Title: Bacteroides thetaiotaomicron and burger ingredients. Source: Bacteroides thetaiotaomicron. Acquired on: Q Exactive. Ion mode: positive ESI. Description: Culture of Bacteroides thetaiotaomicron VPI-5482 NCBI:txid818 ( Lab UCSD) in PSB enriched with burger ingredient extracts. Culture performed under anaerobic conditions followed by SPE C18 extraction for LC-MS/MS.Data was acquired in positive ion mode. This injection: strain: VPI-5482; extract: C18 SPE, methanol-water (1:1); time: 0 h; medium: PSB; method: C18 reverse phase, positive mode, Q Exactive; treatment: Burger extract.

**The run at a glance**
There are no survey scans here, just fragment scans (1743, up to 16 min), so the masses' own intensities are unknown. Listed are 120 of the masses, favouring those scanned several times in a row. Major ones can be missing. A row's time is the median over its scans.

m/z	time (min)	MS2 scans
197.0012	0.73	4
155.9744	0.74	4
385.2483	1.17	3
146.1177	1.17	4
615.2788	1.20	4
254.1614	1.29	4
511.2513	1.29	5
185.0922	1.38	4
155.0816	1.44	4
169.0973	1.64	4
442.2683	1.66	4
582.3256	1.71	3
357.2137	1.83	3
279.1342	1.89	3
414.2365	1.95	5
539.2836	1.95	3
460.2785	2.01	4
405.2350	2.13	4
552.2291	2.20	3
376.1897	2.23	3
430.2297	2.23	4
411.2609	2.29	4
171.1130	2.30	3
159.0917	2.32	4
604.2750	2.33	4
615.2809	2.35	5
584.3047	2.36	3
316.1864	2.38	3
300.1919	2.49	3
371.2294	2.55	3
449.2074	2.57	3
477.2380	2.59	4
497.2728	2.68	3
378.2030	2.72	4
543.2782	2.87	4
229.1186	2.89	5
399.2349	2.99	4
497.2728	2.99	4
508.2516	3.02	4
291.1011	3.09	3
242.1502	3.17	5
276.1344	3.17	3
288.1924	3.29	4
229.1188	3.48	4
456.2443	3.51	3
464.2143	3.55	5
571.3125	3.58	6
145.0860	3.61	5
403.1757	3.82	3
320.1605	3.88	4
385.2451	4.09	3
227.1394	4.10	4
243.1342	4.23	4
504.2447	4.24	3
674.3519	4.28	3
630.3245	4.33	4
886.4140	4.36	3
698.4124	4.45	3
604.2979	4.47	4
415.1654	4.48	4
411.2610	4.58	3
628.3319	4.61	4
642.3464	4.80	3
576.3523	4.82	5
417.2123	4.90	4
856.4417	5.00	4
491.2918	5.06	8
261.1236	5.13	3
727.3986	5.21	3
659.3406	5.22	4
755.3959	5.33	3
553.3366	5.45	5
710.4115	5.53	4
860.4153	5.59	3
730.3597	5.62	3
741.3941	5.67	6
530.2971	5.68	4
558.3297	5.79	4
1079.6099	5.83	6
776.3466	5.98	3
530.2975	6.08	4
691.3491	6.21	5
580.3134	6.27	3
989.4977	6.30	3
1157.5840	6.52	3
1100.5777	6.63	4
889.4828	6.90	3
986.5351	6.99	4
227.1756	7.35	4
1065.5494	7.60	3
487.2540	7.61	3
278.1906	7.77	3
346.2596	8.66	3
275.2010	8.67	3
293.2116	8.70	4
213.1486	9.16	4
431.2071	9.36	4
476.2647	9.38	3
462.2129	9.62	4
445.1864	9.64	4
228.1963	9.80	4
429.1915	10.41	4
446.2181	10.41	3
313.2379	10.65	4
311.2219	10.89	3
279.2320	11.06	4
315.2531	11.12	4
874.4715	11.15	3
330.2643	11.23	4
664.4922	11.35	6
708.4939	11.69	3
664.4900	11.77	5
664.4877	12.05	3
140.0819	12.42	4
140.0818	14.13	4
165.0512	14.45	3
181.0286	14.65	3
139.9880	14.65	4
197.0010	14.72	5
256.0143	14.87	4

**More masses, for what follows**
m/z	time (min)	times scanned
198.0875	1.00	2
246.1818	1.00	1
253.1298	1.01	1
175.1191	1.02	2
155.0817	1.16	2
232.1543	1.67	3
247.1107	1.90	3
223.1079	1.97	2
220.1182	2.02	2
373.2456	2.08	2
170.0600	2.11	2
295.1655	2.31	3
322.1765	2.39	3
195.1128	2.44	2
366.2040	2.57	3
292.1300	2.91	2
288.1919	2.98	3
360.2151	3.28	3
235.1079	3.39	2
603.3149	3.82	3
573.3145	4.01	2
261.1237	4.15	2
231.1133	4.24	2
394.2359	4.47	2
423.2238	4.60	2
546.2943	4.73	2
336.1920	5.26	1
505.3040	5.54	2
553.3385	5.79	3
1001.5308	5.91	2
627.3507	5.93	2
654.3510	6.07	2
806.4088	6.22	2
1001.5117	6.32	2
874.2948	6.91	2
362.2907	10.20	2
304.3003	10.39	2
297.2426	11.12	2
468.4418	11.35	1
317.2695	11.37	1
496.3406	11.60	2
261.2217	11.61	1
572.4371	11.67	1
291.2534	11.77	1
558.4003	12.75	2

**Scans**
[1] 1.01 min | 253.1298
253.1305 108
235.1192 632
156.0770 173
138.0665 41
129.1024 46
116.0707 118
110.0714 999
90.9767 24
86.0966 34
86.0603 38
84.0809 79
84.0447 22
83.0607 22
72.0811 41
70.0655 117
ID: Losses from the precursor: H2O to 235.1192. [M+H]+ of C11H16N4O3; a weak lead is Histidylproline, NC(Cc1c[nH]cn1)C(=O)N1CCCC1C(=O)O or something close to it. (p = 0.54) Class: Carboxylic acids and derivatives.

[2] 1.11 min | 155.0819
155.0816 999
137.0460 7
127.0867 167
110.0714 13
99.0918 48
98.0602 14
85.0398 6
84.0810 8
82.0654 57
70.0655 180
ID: Losses from the precursor: CO to 127.0867. Likely Cyclo-prolylglycine, O=C1NCC(=O)N2CCCC12 or a close isomer (C7H10N2O2, [M+H]+). (p = 0.85) Class: Carboxylic acids and derivatives.

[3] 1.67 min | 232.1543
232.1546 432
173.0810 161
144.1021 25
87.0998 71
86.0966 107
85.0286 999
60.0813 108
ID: CAR 4:0, C11H22NO4, [M]+ (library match). The spectrum gives chain length, not branching or attachment site. Class: acylcarnitine.

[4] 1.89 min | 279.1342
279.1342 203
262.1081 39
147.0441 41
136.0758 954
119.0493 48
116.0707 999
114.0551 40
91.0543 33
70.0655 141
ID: [M+H]+ of tyrosyl-proline (C14H18N2O4); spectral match. NC(Cc1ccc(O)cc1)C(=O)N1CCCC1C(=O)O. Compound class: Carboxylic acids and derivatives.

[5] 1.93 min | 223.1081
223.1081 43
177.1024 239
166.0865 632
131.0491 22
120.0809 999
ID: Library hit: Glycyl-L-phenylalanine; C11H14N2O3; [M+H]+; NCC(=O)NC(Cc1ccccc1)C(=O)O. Belongs to Carboxylic acids and derivatives.

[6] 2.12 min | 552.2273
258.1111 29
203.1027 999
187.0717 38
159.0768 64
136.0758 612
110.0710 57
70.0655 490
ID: [M+H]+ of C24H33N5O10; a weak lead is CC(NC(=O)C(N)CC(=O)O)C(=O)NC(Cc1ccc(O)cc1)C(=O)N1CCCC1C(=O)NC(CO)C(=O)O or something close to it. (p = 0.52). Class: Polypeptides.
Chance of each structure for C24H33N5O10 [M+H]+: CC(NC(=O)C(N)CC(=O)O)C(=O)NC(Cc1ccc(O)cc1)C(=O)N1CCCC1C(=O)NC(CO)C(=O)O 0.24 | NCC(=O)NC(CCC(=O)O)C(=O)NC(Cc1ccc(O)cc1)C(=O)N1CCCC1C(=O)NC(CO)C(=O)O (in silico) 0.03 | other 0.73

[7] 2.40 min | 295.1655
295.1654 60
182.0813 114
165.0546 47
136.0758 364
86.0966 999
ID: [M+H]+ of C15H22N2O4; a weak lead is H-Leu-Tyr-OH, CC(C)CC(N)C(=O)NC(Cc1ccc(O)cc1)C(=O)O or something close to it. (p = 0.65) Class: Carboxylic acids and derivatives.

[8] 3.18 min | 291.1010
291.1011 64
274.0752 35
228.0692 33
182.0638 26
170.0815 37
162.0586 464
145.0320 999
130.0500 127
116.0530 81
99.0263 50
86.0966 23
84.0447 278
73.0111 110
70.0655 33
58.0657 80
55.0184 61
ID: Losses from the precursor: C5H7NO3 to 162.0586. Tentatively CC=CSCC(NC(=O)CCC(N)C(=O)O)C(=O)O (C11H18N2O5S, [M+H]+). (p = 0.54). Class: Carboxylic acids and derivatives.
Chance of each structure for C11H18N2O5S [M+H]+: CC=CSCC(NC(=O)CCC(N)C(=O)O)C(=O)O 0.54 | other 0.46

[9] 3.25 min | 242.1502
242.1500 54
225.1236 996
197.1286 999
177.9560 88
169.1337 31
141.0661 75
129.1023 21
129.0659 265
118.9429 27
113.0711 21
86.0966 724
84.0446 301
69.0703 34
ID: Losses from the precursor: NH3 to 225.1236, CH3NO to 197.1286. [M+H]+ of C11H19N3O3; a weak lead is CC(C)CC1NC(=O)C(CCC(N)=O)NC1=O or something close to it. (p = 0.64) Class: Carboxylic acids and derivatives.

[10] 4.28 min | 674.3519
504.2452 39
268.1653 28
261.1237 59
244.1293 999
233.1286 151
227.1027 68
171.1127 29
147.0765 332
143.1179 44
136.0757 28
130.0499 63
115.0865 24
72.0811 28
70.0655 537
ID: [M+H]+ of C32H47N7O9; a weak lead is CC(N)C(=O)NC(C(=O)N1CCCC1C(=O)NC(Cc1ccc(O)cc1)C(=O)N1CCCC1C(=O)NC(CCC(N)=O)C(=O)O)C(C)C or something close to it. (p = 0.52). Class: Carboxylic acids and derivatives.
Chance of each structure for C32H47N7O9 [M+H]+: CC(N)C(=O)NC(C(=O)N1CCCC1C(=O)NC(Cc1ccc(O)cc1)C(=O)N1CCCC1C(=O)NC(CCC(N)=O)C(=O)O)C(C)C 0.37 | other 0.63

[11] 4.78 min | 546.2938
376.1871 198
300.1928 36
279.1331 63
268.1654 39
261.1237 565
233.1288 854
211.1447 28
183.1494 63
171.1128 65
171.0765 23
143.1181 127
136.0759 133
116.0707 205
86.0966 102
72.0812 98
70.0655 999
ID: [M+H]+ of C27H39N5O7; a weak lead is CC(N)C(=O)NC(C(=O)N1CCCC1C(=O)NC(Cc1ccc(O)cc1)C(=O)N1CCCC1C(=O)O)C(C)C or something close to it. (p = 0.58) Class: Polypeptides.

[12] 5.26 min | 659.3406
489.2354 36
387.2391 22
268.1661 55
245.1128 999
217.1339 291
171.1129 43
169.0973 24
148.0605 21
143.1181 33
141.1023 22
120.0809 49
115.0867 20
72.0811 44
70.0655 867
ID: Likely CC(NC(=O)C(N)C(C)C)C(=O)N1CCCC1C(=O)NC(Cc1ccccc1)C(=O)N1CCCC1C(=O)NC(CCC(=O)O)C(=O)O or a close isomer (C32H46N6O9, [M+H]+). (p = 0.74) Class: Carboxylic acids and derivatives.

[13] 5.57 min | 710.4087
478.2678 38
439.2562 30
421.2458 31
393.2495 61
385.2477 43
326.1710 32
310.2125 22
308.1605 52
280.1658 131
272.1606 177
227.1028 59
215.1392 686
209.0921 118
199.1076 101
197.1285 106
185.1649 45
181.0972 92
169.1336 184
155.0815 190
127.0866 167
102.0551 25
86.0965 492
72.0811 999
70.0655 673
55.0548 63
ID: Likely CC(C)CC(NC(=O)C(NC(=O)C1CCCN1C(=O)C(N)CCC(=O)O)C(C)C)C(=O)NCC(=O)N1CCCC1C(=O)NC(C(=O)O)C(C)C or a close isomer (C33H55N7O10, [M+H]+). (p = 0.74)

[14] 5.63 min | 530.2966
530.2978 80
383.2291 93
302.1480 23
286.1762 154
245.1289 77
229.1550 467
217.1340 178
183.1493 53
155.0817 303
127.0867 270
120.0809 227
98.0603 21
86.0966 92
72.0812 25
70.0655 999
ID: [M+H]+ of C27H39N5O6; a weak lead is CCC(C)C(NC(=O)C1CCCN1C(=O)CNC(=O)C1CCCN1C(=O)C(N)Cc1ccccc1)C(=O)O or something close to it. (p = 0.53). Class: Polypeptides.
Chance of each structure for C27H39N5O6 [M+H]+: CCC(C)C(NC(=O)C1CCCN1C(=O)CNC(=O)C1CCCN1C(=O)C(N)Cc1ccccc1)C(=O)O 0.40 | CC(C)CC(NC(=O)C1CCCN1C(=O)CNC(=O)C1CCCN1C(=O)C(N)Cc1ccccc1)C(=O)O (in silico) 0.04 | other 0.56

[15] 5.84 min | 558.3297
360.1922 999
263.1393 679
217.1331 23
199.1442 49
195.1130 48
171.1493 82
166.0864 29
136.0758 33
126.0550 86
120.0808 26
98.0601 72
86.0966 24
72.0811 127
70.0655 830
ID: Likely CC(C)C(N)C(=O)NC(C(=O)N1CCCC1C(=O)N1CCCC1C(=O)NC(Cc1ccccc1)C(=O)O)C(C)C or a close isomer (C29H43N5O6, [M+H]+). (p = 0.78) Class: Polypeptides.

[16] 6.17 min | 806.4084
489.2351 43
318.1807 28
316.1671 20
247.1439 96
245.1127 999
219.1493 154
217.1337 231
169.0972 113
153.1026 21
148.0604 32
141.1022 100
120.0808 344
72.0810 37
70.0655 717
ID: Likely CC(NC(=O)C(NC(=O)C(N)Cc1ccccc1)C(C)C)C(=O)N1CCCC1C(=O)NC(Cc1ccccc1)C(=O)N1CCCC1C(=O)NC(CCC(=O)O)C(=O)O or a close isomer (C41H55N7O10, [M+H]+). (p = 0.74) Class: Carboxylic acids and derivatives.

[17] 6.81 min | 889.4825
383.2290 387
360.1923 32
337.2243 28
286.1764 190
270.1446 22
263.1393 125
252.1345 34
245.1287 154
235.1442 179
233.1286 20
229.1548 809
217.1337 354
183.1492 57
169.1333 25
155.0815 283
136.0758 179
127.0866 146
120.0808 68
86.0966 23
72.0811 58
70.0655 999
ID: [M+H]+ of C46H64N8O10; a weak lead is CCC(C)C(NC(=O)C1CCCN1C(=O)CNC(=O)C1CCCN1C(=O)C(Cc1ccccc1)NC(=O)C1CCCN1C(=O)C(Cc1ccc(O)cc1)NC(=O)C(N)C(C)C)C(=O)O or something close to it. (p = 0.52). Class: Carboxylic acids and derivatives.
Chance of each structure for C46H64N8O10 [M+H]+: CCC(C)C(NC(=O)C1CCCN1C(=O)CNC(=O)C1CCCN1C(=O)C(Cc1ccccc1)NC(=O)C1CCCN1C(=O)C(Cc1ccc(O)cc1)NC(=O)C(N)C(C)C)C(=O)O 0.23 | CCC(C)C(NC(=O)C1CCCN1C(=O)CNC(=O)C1CCCN1C(=O)C(Cc1ccccc1)NC(=O)C1CCCN1C(=O)C(NC(=O)C(N)Cc1ccc(O)cc1)C(C)C)C(=O)O (in silico) 0.03 | other 0.74

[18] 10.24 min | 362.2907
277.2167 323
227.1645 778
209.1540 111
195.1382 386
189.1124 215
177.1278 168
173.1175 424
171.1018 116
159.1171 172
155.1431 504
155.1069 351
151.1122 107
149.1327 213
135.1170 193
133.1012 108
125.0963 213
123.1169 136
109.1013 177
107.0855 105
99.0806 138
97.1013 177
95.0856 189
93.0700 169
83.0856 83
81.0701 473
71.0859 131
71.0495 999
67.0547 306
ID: A weak lead: FA 19:1;O3, C19H36O5, [M+NH4]+. (p = 0.68)

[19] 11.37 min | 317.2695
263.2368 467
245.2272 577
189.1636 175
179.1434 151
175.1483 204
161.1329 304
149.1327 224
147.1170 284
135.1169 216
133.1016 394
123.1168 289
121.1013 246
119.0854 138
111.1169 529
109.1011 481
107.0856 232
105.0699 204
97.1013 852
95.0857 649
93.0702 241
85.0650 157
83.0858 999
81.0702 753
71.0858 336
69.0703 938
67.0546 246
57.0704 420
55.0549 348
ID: Losses from the precursor: 3 H2O to 263.2368. Likely 9,10-Dihydroxystearic acid, CCCCCCCCC(O)C(O)CCCCCCCC(=O)O or a close isomer (C18H36O4, [M+H]+). (p = 0.84) Class: Fatty Acyls.

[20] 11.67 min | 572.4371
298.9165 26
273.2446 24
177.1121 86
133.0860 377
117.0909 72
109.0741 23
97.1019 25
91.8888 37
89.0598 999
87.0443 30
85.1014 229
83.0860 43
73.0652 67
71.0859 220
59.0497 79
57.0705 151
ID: [M+NH4]+ of C28H58O10; a weak lead is CCCCCCCCCCOCCOCCOCCOCCOCCOCCOCCOCCOCCO or something close to it. (p = 0.53) Class: Organooxygen compounds.

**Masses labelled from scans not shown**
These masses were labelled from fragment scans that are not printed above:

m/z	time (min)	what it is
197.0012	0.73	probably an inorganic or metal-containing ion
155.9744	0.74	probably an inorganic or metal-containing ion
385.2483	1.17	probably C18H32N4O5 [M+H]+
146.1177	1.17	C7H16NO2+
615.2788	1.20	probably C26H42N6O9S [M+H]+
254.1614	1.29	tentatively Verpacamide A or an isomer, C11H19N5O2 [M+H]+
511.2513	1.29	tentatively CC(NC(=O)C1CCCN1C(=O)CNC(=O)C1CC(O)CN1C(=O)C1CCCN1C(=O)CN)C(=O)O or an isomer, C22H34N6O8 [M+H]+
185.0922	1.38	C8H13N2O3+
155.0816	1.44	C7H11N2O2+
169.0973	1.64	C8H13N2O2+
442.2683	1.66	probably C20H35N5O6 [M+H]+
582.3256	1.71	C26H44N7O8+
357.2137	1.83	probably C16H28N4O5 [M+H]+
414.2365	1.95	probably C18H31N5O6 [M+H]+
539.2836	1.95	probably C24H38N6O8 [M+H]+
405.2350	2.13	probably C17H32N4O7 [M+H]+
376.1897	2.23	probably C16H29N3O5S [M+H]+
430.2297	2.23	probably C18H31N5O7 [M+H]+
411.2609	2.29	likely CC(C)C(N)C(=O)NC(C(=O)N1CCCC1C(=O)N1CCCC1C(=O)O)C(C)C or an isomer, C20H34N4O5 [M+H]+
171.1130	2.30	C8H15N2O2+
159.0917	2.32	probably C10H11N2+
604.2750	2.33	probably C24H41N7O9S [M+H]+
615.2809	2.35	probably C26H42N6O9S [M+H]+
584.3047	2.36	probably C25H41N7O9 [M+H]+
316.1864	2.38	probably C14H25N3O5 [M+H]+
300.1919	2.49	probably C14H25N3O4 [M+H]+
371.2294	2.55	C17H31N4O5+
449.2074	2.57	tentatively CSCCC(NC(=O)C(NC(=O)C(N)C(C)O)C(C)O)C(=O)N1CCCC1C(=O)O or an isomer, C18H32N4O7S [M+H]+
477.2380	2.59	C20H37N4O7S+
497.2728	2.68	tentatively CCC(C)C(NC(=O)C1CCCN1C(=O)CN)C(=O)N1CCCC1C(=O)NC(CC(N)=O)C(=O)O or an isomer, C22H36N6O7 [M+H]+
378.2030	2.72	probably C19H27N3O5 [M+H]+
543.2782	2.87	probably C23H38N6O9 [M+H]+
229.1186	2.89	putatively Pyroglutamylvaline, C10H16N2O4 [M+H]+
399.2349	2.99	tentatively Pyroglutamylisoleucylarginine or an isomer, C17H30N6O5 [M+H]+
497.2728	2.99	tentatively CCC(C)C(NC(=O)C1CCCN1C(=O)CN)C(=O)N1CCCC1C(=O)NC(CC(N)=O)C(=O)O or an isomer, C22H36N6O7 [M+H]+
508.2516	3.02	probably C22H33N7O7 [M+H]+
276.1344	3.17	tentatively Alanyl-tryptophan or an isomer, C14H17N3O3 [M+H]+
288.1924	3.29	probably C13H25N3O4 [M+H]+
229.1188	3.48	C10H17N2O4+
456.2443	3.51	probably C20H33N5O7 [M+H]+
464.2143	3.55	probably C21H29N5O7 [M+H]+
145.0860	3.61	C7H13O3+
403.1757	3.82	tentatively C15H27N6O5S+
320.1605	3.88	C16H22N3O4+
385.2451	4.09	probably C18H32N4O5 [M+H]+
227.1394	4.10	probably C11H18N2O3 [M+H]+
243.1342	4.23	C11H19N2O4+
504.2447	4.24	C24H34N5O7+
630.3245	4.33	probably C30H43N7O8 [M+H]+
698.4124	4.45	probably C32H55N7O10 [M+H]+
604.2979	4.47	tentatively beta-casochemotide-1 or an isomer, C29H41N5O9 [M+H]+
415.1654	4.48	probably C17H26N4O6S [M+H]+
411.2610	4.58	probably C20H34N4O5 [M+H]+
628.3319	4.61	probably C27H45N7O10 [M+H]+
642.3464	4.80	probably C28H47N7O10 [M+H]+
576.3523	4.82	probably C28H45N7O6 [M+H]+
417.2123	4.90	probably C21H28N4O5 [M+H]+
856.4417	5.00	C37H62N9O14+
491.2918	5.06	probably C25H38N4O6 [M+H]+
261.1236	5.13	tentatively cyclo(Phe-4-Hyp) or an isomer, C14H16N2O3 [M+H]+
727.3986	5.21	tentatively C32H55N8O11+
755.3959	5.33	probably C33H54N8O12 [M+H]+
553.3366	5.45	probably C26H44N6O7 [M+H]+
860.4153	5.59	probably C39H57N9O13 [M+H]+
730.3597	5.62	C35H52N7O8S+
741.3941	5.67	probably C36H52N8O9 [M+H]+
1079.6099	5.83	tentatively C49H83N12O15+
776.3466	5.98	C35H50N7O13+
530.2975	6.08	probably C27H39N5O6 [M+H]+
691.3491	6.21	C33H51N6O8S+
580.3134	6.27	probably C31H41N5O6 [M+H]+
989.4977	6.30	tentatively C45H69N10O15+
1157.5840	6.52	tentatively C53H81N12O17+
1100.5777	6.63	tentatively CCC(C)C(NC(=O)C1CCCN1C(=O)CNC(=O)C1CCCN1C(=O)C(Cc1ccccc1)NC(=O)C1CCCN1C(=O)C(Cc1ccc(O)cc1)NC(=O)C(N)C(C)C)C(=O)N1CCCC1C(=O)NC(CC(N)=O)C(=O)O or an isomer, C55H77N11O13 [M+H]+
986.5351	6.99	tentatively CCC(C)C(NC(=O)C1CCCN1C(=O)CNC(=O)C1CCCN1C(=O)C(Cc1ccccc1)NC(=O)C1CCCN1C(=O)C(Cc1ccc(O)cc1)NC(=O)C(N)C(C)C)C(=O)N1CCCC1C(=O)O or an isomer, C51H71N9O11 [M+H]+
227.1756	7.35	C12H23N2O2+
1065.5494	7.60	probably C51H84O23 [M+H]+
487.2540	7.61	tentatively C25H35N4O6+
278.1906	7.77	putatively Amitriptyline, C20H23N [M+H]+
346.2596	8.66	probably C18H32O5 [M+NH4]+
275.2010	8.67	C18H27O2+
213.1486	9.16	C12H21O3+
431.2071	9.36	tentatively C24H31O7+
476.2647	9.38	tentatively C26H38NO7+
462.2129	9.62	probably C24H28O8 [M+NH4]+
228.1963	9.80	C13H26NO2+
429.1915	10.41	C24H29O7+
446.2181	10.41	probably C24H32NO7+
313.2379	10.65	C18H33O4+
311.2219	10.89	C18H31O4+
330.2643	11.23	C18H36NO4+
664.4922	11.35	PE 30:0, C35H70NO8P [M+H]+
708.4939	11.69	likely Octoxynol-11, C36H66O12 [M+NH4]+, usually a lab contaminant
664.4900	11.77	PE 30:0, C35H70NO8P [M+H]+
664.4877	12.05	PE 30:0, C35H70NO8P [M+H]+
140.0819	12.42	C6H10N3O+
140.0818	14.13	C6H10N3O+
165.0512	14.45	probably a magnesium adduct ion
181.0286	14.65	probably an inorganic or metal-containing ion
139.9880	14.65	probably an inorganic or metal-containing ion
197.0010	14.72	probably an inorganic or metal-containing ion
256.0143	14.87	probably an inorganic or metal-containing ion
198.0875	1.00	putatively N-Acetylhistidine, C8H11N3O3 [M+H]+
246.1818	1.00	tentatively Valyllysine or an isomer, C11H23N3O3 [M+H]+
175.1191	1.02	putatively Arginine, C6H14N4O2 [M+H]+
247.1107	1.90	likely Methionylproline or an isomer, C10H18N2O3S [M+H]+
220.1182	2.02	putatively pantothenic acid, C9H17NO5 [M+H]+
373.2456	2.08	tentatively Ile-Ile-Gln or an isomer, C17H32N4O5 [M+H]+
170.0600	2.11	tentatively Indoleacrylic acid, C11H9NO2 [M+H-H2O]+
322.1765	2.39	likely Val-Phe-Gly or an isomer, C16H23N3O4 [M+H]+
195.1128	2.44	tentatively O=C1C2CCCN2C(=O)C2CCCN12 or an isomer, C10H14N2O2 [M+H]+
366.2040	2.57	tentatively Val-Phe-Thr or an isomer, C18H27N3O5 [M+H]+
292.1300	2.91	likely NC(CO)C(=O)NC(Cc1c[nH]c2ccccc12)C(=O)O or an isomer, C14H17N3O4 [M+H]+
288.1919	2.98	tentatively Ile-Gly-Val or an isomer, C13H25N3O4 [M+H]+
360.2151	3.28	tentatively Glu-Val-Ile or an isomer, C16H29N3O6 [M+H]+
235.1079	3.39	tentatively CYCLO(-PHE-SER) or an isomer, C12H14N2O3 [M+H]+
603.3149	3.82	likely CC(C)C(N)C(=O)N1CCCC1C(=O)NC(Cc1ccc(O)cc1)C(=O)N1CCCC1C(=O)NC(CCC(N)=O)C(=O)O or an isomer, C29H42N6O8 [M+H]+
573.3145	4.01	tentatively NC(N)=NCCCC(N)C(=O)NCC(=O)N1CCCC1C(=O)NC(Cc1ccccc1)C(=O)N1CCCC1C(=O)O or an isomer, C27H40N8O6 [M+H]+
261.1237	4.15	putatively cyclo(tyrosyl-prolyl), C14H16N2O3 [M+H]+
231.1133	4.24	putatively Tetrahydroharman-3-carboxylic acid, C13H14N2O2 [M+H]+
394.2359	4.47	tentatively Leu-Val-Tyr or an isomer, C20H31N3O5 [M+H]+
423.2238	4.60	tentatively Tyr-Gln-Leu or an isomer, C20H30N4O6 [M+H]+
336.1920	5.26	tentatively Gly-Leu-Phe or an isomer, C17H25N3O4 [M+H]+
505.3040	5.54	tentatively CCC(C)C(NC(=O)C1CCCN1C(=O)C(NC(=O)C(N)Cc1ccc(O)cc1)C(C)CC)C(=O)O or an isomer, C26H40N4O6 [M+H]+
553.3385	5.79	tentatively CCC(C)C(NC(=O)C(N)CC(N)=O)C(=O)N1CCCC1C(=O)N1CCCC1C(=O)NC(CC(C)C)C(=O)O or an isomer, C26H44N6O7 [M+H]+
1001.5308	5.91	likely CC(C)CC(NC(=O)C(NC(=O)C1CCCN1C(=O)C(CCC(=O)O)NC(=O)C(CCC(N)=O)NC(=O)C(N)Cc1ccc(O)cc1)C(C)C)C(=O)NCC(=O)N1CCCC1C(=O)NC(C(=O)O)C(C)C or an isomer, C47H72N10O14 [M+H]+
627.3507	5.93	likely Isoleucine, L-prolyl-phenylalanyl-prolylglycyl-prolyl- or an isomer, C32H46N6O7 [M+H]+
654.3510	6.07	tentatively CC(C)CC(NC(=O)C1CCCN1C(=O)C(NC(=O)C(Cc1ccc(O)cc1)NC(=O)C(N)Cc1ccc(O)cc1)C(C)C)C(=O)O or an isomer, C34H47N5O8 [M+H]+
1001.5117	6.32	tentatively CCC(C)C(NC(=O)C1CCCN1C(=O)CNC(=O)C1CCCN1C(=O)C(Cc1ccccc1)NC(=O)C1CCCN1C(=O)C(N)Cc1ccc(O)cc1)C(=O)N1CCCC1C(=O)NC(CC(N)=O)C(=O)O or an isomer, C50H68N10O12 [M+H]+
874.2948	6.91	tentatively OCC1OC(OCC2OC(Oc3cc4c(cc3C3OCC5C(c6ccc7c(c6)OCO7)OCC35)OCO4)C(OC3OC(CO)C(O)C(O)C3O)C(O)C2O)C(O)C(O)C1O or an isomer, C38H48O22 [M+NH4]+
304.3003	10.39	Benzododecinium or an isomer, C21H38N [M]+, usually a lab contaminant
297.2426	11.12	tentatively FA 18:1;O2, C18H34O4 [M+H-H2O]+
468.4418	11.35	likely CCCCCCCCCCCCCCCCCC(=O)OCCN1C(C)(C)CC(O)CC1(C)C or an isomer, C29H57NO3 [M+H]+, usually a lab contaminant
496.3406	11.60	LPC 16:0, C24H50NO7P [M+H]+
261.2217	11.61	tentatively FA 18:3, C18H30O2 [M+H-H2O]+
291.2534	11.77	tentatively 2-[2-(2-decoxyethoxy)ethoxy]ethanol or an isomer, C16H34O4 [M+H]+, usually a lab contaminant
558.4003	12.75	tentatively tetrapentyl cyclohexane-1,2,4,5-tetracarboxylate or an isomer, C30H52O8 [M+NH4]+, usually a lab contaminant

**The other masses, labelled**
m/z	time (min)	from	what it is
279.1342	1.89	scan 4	putatively tyrosyl-proline, C14H18N2O4 [M+H]+
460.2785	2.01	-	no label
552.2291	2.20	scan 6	tentatively CC(NC(=O)C(N)CC(=O)O)C(=O)NC(Cc1ccc(O)cc1)C(=O)N1CCCC1C(=O)NC(CO)C(=O)O or an isomer, C24H33N5O10 [M+H]+
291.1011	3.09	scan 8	tentatively CC=CSCC(NC(=O)CCC(N)C(=O)O)C(=O)O, C11H18N2O5S [M+H]+
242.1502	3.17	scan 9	tentatively CC(C)CC1NC(=O)C(CCC(N)=O)NC1=O or an isomer, C11H19N3O3 [M+H]+
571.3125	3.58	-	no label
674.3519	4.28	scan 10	tentatively CC(N)C(=O)NC(C(=O)N1CCCC1C(=O)NC(Cc1ccc(O)cc1)C(=O)N1CCCC1C(=O)NC(CCC(N)=O)C(=O)O)C(C)C or an isomer, C32H47N7O9 [M+H]+
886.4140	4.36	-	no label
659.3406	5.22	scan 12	likely CC(NC(=O)C(N)C(C)C)C(=O)N1CCCC1C(=O)NC(Cc1ccccc1)C(=O)N1CCCC1C(=O)NC(CCC(=O)O)C(=O)O or an isomer, C32H46N6O9 [M+H]+
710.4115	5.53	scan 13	likely CC(C)CC(NC(=O)C(NC(=O)C1CCCN1C(=O)C(N)CCC(=O)O)C(C)C)C(=O)NCC(=O)N1CCCC1C(=O)NC(C(=O)O)C(C)C or an isomer, C33H55N7O10 [M+H]+
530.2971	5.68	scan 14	tentatively CCC(C)C(NC(=O)C1CCCN1C(=O)CNC(=O)C1CCCN1C(=O)C(N)Cc1ccccc1)C(=O)O or an isomer, C27H39N5O6 [M+H]+
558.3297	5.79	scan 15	likely CC(C)C(N)C(=O)NC(C(=O)N1CCCC1C(=O)N1CCCC1C(=O)NC(Cc1ccccc1)C(=O)O)C(C)C or an isomer, C29H43N5O6 [M+H]+
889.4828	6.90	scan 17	tentatively CCC(C)C(NC(=O)C1CCCN1C(=O)CNC(=O)C1CCCN1C(=O)C(Cc1ccccc1)NC(=O)C1CCCN1C(=O)C(Cc1ccc(O)cc1)NC(=O)C(N)C(C)C)C(=O)O or an isomer, C46H64N8O10 [M+H]+
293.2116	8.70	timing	probably [M+H-2H2O]+ of the molecule that gives 346.2596 (C18H32O5)
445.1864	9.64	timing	probably [M+H]+ of the molecule that gives 462.2129 (C24H28O8)
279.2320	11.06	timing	probably [M+H-2H2O]+ of the molecule that gives 297.2426 (tentatively FA 18:1;O2)
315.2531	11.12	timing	probably [M+H]+ of the molecule that gives 297.2426 (tentatively FA 18:1;O2)
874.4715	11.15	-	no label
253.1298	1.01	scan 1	tentatively Histidylproline or an isomer, C11H16N4O3 [M+H]+
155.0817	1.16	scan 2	likely Cyclo-prolylglycine or an isomer, C7H10N2O2 [M+H]+
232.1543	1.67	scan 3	putatively CAR 4:0, C11H22NO4 [M]+
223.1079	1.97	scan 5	putatively Glycyl-L-phenylalanine, C11H14N2O3 [M+H]+
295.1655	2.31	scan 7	tentatively H-Leu-Tyr-OH or an isomer, C15H22N2O4 [M+H]+
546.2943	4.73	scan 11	tentatively CC(N)C(=O)NC(C(=O)N1CCCC1C(=O)NC(Cc1ccc(O)cc1)C(=O)N1CCCC1C(=O)O)C(C)C or an isomer, C27H39N5O7 [M+H]+
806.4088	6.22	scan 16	likely CC(NC(=O)C(NC(=O)C(N)Cc1ccccc1)C(C)C)C(=O)N1CCCC1C(=O)NC(Cc1ccccc1)C(=O)N1CCCC1C(=O)NC(CCC(=O)O)C(=O)O or an isomer, C41H55N7O10 [M+H]+
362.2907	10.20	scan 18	tentatively FA 19:1;O3, C19H36O5 [M+NH4]+
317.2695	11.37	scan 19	likely 9,10-Dihydroxystearic acid or an isomer, C18H36O4 [M+H]+
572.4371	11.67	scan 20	tentatively CCCCCCCCCCOCCOCCOCCOCCOCCOCCOCCOCCOCCO or an isomer, C28H58O10 [M+NH4]+, usually a lab contaminant

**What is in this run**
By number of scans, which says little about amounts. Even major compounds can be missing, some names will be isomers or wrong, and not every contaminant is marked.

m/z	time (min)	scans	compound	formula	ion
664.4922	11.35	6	PE 30:0	C35H70NO8P	[M+H]+
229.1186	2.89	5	putatively Pyroglutamylvaline	C10H16N2O4	[M+H]+
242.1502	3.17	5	tentatively CC(C)CC1NC(=O)C(CCC(N)=O)NC1=O or an isomer	C11H19N3O3	[M+H]+
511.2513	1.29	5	tentatively CC(NC(=O)C1CCCN1C(=O)CNC(=O)C1CC(O)CN1C(=O)C1CCCN1C(=O)CN)C(=O)O or an isomer	C22H34N6O8	[M+H]+
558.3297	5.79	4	likely CC(C)C(N)C(=O)NC(C(=O)N1CCCC1C(=O)N1CCCC1C(=O)NC(Cc1ccccc1)C(=O)O)C(C)C or an isomer	C29H43N5O6	[M+H]+
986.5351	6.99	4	tentatively CCC(C)C(NC(=O)C1CCCN1C(=O)CNC(=O)C1CCCN1C(=O)C(Cc1ccccc1)NC(=O)C1CCCN1C(=O)C(Cc1ccc(O)cc1)NC(=O)C(N)C(C)C)C(=O)N1CCCC1C(=O)O or an isomer	C51H71N9O11	[M+H]+
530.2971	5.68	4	tentatively CCC(C)C(NC(=O)C1CCCN1C(=O)CNC(=O)C1CCCN1C(=O)C(N)Cc1ccccc1)C(=O)O or an isomer	C27H39N5O6	[M+H]+
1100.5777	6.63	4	tentatively CCC(C)C(NC(=O)C1CCCN1C(=O)CNC(=O)C1CCCN1C(=O)C(Cc1ccccc1)NC(=O)C1CCCN1C(=O)C(Cc1ccc(O)cc1)NC(=O)C(N)C(C)C)C(=O)N1CCCC1C(=O)NC(CC(N)=O)C(=O)O or an isomer	C55H77N11O13	[M+H]+
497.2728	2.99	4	tentatively CCC(C)C(NC(=O)C1CCCN1C(=O)CN)C(=O)N1CCCC1C(=O)NC(CC(N)=O)C(=O)O or an isomer	C22H36N6O7	[M+H]+
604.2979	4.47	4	tentatively beta-casochemotide-1 or an isomer	C29H41N5O9	[M+H]+
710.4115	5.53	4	likely CC(C)CC(NC(=O)C(NC(=O)C1CCCN1C(=O)C(N)CCC(=O)O)C(C)C)C(=O)NCC(=O)N1CCCC1C(=O)NC(C(=O)O)C(C)C or an isomer	C33H55N7O10	[M+H]+
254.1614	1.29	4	tentatively Verpacamide A or an isomer	C11H19N5O2	[M+H]+
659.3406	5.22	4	likely CC(NC(=O)C(N)C(C)C)C(=O)N1CCCC1C(=O)NC(Cc1ccccc1)C(=O)N1CCCC1C(=O)NC(CCC(=O)O)C(=O)O or an isomer	C32H46N6O9	[M+H]+
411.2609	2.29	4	likely CC(C)C(N)C(=O)NC(C(=O)N1CCCC1C(=O)N1CCCC1C(=O)O)C(C)C or an isomer	C20H34N4O5	[M+H]+
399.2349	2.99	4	tentatively Pyroglutamylisoleucylarginine or an isomer	C17H30N6O5	[M+H]+
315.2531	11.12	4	tentatively FA 18:1;O2	C18H34O4	probably [M+H]+
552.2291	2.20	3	tentatively CC(NC(=O)C(N)CC(=O)O)C(=O)NC(Cc1ccc(O)cc1)C(=O)N1CCCC1C(=O)NC(CO)C(=O)O or an isomer	C24H33N5O10	[M+H]+
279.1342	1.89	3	putatively tyrosyl-proline	C14H18N2O4	[M+H]+
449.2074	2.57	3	tentatively CSCCC(NC(=O)C(NC(=O)C(N)C(C)O)C(C)O)C(=O)N1CCCC1C(=O)O or an isomer	C18H32N4O7S	[M+H]+
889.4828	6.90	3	tentatively CCC(C)C(NC(=O)C1CCCN1C(=O)CNC(=O)C1CCCN1C(=O)C(Cc1ccccc1)NC(=O)C1CCCN1C(=O)C(Cc1ccc(O)cc1)NC(=O)C(N)C(C)C)C(=O)O or an isomer	C46H64N8O10	[M+H]+
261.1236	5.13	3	tentatively cyclo(Phe-4-Hyp) or an isomer	C14H16N2O3	[M+H]+
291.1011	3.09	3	tentatively CC=CSCC(NC(=O)CCC(N)C(=O)O)C(=O)O	C11H18N2O5S	[M+H]+
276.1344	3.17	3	tentatively Alanyl-tryptophan or an isomer	C14H17N3O3	[M+H]+
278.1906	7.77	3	putatively Amitriptyline	C20H23N	[M+H]+
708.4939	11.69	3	likely Octoxynol-11, usually a lab contaminant	C36H66O12	[M+NH4]+
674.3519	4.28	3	tentatively CC(N)C(=O)NC(C(=O)N1CCCC1C(=O)NC(Cc1ccc(O)cc1)C(=O)N1CCCC1C(=O)NC(CCC(N)=O)C(=O)O)C(C)C or an isomer	C32H47N7O9	[M+H]+
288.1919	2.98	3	tentatively Ile-Gly-Val or an isomer	C13H25N3O4	[M+H]+
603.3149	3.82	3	likely CC(C)C(N)C(=O)N1CCCC1C(=O)NC(Cc1ccc(O)cc1)C(=O)N1CCCC1C(=O)NC(CCC(N)=O)C(=O)O or an isomer	C29H42N6O8	[M+H]+
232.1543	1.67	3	putatively CAR 4:0	C11H22NO4	[M]+
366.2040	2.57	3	tentatively Val-Phe-Thr or an isomer	C18H27N3O5	[M+H]+
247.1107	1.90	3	likely Methionylproline or an isomer	C10H18N2O3S	[M+H]+
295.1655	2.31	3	tentatively H-Leu-Tyr-OH or an isomer	C15H22N2O4	[M+H]+
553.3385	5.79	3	tentatively CCC(C)C(NC(=O)C(N)CC(N)=O)C(=O)N1CCCC1C(=O)N1CCCC1C(=O)NC(CC(C)C)C(=O)O or an isomer	C26H44N6O7	[M+H]+
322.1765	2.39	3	likely Val-Phe-Gly or an isomer	C16H23N3O4	[M+H]+
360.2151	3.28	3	tentatively Glu-Val-Ile or an isomer	C16H29N3O6	[M+H]+
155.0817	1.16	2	likely Cyclo-prolylglycine or an isomer	C7H10N2O2	[M+H]+
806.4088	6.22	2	likely CC(NC(=O)C(NC(=O)C(N)Cc1ccccc1)C(C)C)C(=O)N1CCCC1C(=O)NC(Cc1ccccc1)C(=O)N1CCCC1C(=O)NC(CCC(=O)O)C(=O)O or an isomer	C41H55N7O10	[M+H]+
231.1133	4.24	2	putatively Tetrahydroharman-3-carboxylic acid	C13H14N2O2	[M+H]+
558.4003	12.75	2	tentatively tetrapentyl cyclohexane-1,2,4,5-tetracarboxylate or an isomer, usually a lab contaminant	C30H52O8	[M+NH4]+
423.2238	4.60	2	tentatively Tyr-Gln-Leu or an isomer	C20H30N4O6	[M+H]+
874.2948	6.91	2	tentatively OCC1OC(OCC2OC(Oc3cc4c(cc3C3OCC5C(c6ccc7c(c6)OCO7)OCC35)OCO4)C(OC3OC(CO)C(O)C(O)C3O)C(O)C2O)C(O)C(O)C1O or an isomer	C38H48O22	[M+NH4]+
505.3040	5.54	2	tentatively CCC(C)C(NC(=O)C1CCCN1C(=O)C(NC(=O)C(N)Cc1ccc(O)cc1)C(C)CC)C(=O)O or an isomer	C26H40N4O6	[M+H]+
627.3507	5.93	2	likely Isoleucine, L-prolyl-phenylalanyl-prolylglycyl-prolyl- or an isomer	C32H46N6O7	[M+H]+
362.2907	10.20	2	tentatively FA 19:1;O3	C19H36O5	[M+NH4]+
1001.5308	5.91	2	likely CC(C)CC(NC(=O)C(NC(=O)C1CCCN1C(=O)C(CCC(=O)O)NC(=O)C(CCC(N)=O)NC(=O)C(N)Cc1ccc(O)cc1)C(C)C)C(=O)NCC(=O)N1CCCC1C(=O)NC(C(=O)O)C(C)C or an isomer	C47H72N10O14	[M+H]+
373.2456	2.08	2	tentatively Ile-Ile-Gln or an isomer	C17H32N4O5	[M+H]+
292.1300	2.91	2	likely NC(CO)C(=O)NC(Cc1c[nH]c2ccccc12)C(=O)O or an isomer	C14H17N3O4	[M+H]+
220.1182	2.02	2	putatively pantothenic acid	C9H17NO5	[M+H]+
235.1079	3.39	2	tentatively CYCLO(-PHE-SER) or an isomer	C12H14N2O3	[M+H]+
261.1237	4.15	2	putatively cyclo(tyrosyl-prolyl)	C14H16N2O3	[M+H]+
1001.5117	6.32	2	tentatively CCC(C)C(NC(=O)C1CCCN1C(=O)CNC(=O)C1CCCN1C(=O)C(Cc1ccccc1)NC(=O)C1CCCN1C(=O)C(N)Cc1ccc(O)cc1)C(=O)N1CCCC1C(=O)NC(CC(N)=O)C(=O)O or an isomer	C50H68N10O12	[M+H]+
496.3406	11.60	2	LPC 16:0	C24H50NO7P	[M+H]+
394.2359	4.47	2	tentatively Leu-Val-Tyr or an isomer	C20H31N3O5	[M+H]+
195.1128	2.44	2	tentatively O=C1C2CCCN2C(=O)C2CCCN12 or an isomer	C10H14N2O2	[M+H]+
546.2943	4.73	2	tentatively CC(N)C(=O)NC(C(=O)N1CCCC1C(=O)NC(Cc1ccc(O)cc1)C(=O)N1CCCC1C(=O)O)C(C)C or an isomer	C27H39N5O7	[M+H]+
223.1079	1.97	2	putatively Glycyl-L-phenylalanine	C11H14N2O3	[M+H]+
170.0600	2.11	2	tentatively Indoleacrylic acid	C11H9NO2	[M+H-H2O]+
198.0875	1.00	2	putatively N-Acetylhistidine	C8H11N3O3	[M+H]+
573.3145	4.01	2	tentatively NC(N)=NCCCC(N)C(=O)NCC(=O)N1CCCC1C(=O)NC(Cc1ccccc1)C(=O)N1CCCC1C(=O)O or an isomer	C27H40N8O6	[M+H]+
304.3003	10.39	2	Benzododecinium or an isomer, usually a lab contaminant	C21H38N	[M]+
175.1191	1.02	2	putatively Arginine	C6H14N4O2	[M+H]+
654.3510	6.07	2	tentatively CC(C)CC(NC(=O)C1CCCN1C(=O)C(NC(=O)C(Cc1ccc(O)cc1)NC(=O)C(N)Cc1ccc(O)cc1)C(C)C)C(=O)O or an isomer	C34H47N5O8	[M+H]+
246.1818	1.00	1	tentatively Valyllysine or an isomer	C11H23N3O3	[M+H]+
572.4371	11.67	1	tentatively CCCCCCCCCCOCCOCCOCCOCCOCCOCCOCCOCCOCCO or an isomer, usually a lab contaminant	C28H58O10	[M+NH4]+
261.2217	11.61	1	tentatively FA 18:3	C18H30O2	[M+H-H2O]+
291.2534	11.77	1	tentatively 2-[2-(2-decoxyethoxy)ethoxy]ethanol or an isomer, usually a lab contaminant	C16H34O4	[M+H]+
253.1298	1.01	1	tentatively Histidylproline or an isomer	C11H16N4O3	[M+H]+
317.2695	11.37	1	likely 9,10-Dihydroxystearic acid or an isomer	C18H36O4	[M+H]+
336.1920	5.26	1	tentatively Gly-Leu-Phe or an isomer	C17H25N3O4	[M+H]+
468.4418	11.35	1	likely CCCCCCCCCCCCCCCCCC(=O)OCCN1C(C)(C)CC(O)CC1(C)C or an isomer, usually a lab contaminant	C29H57NO3	[M+H]+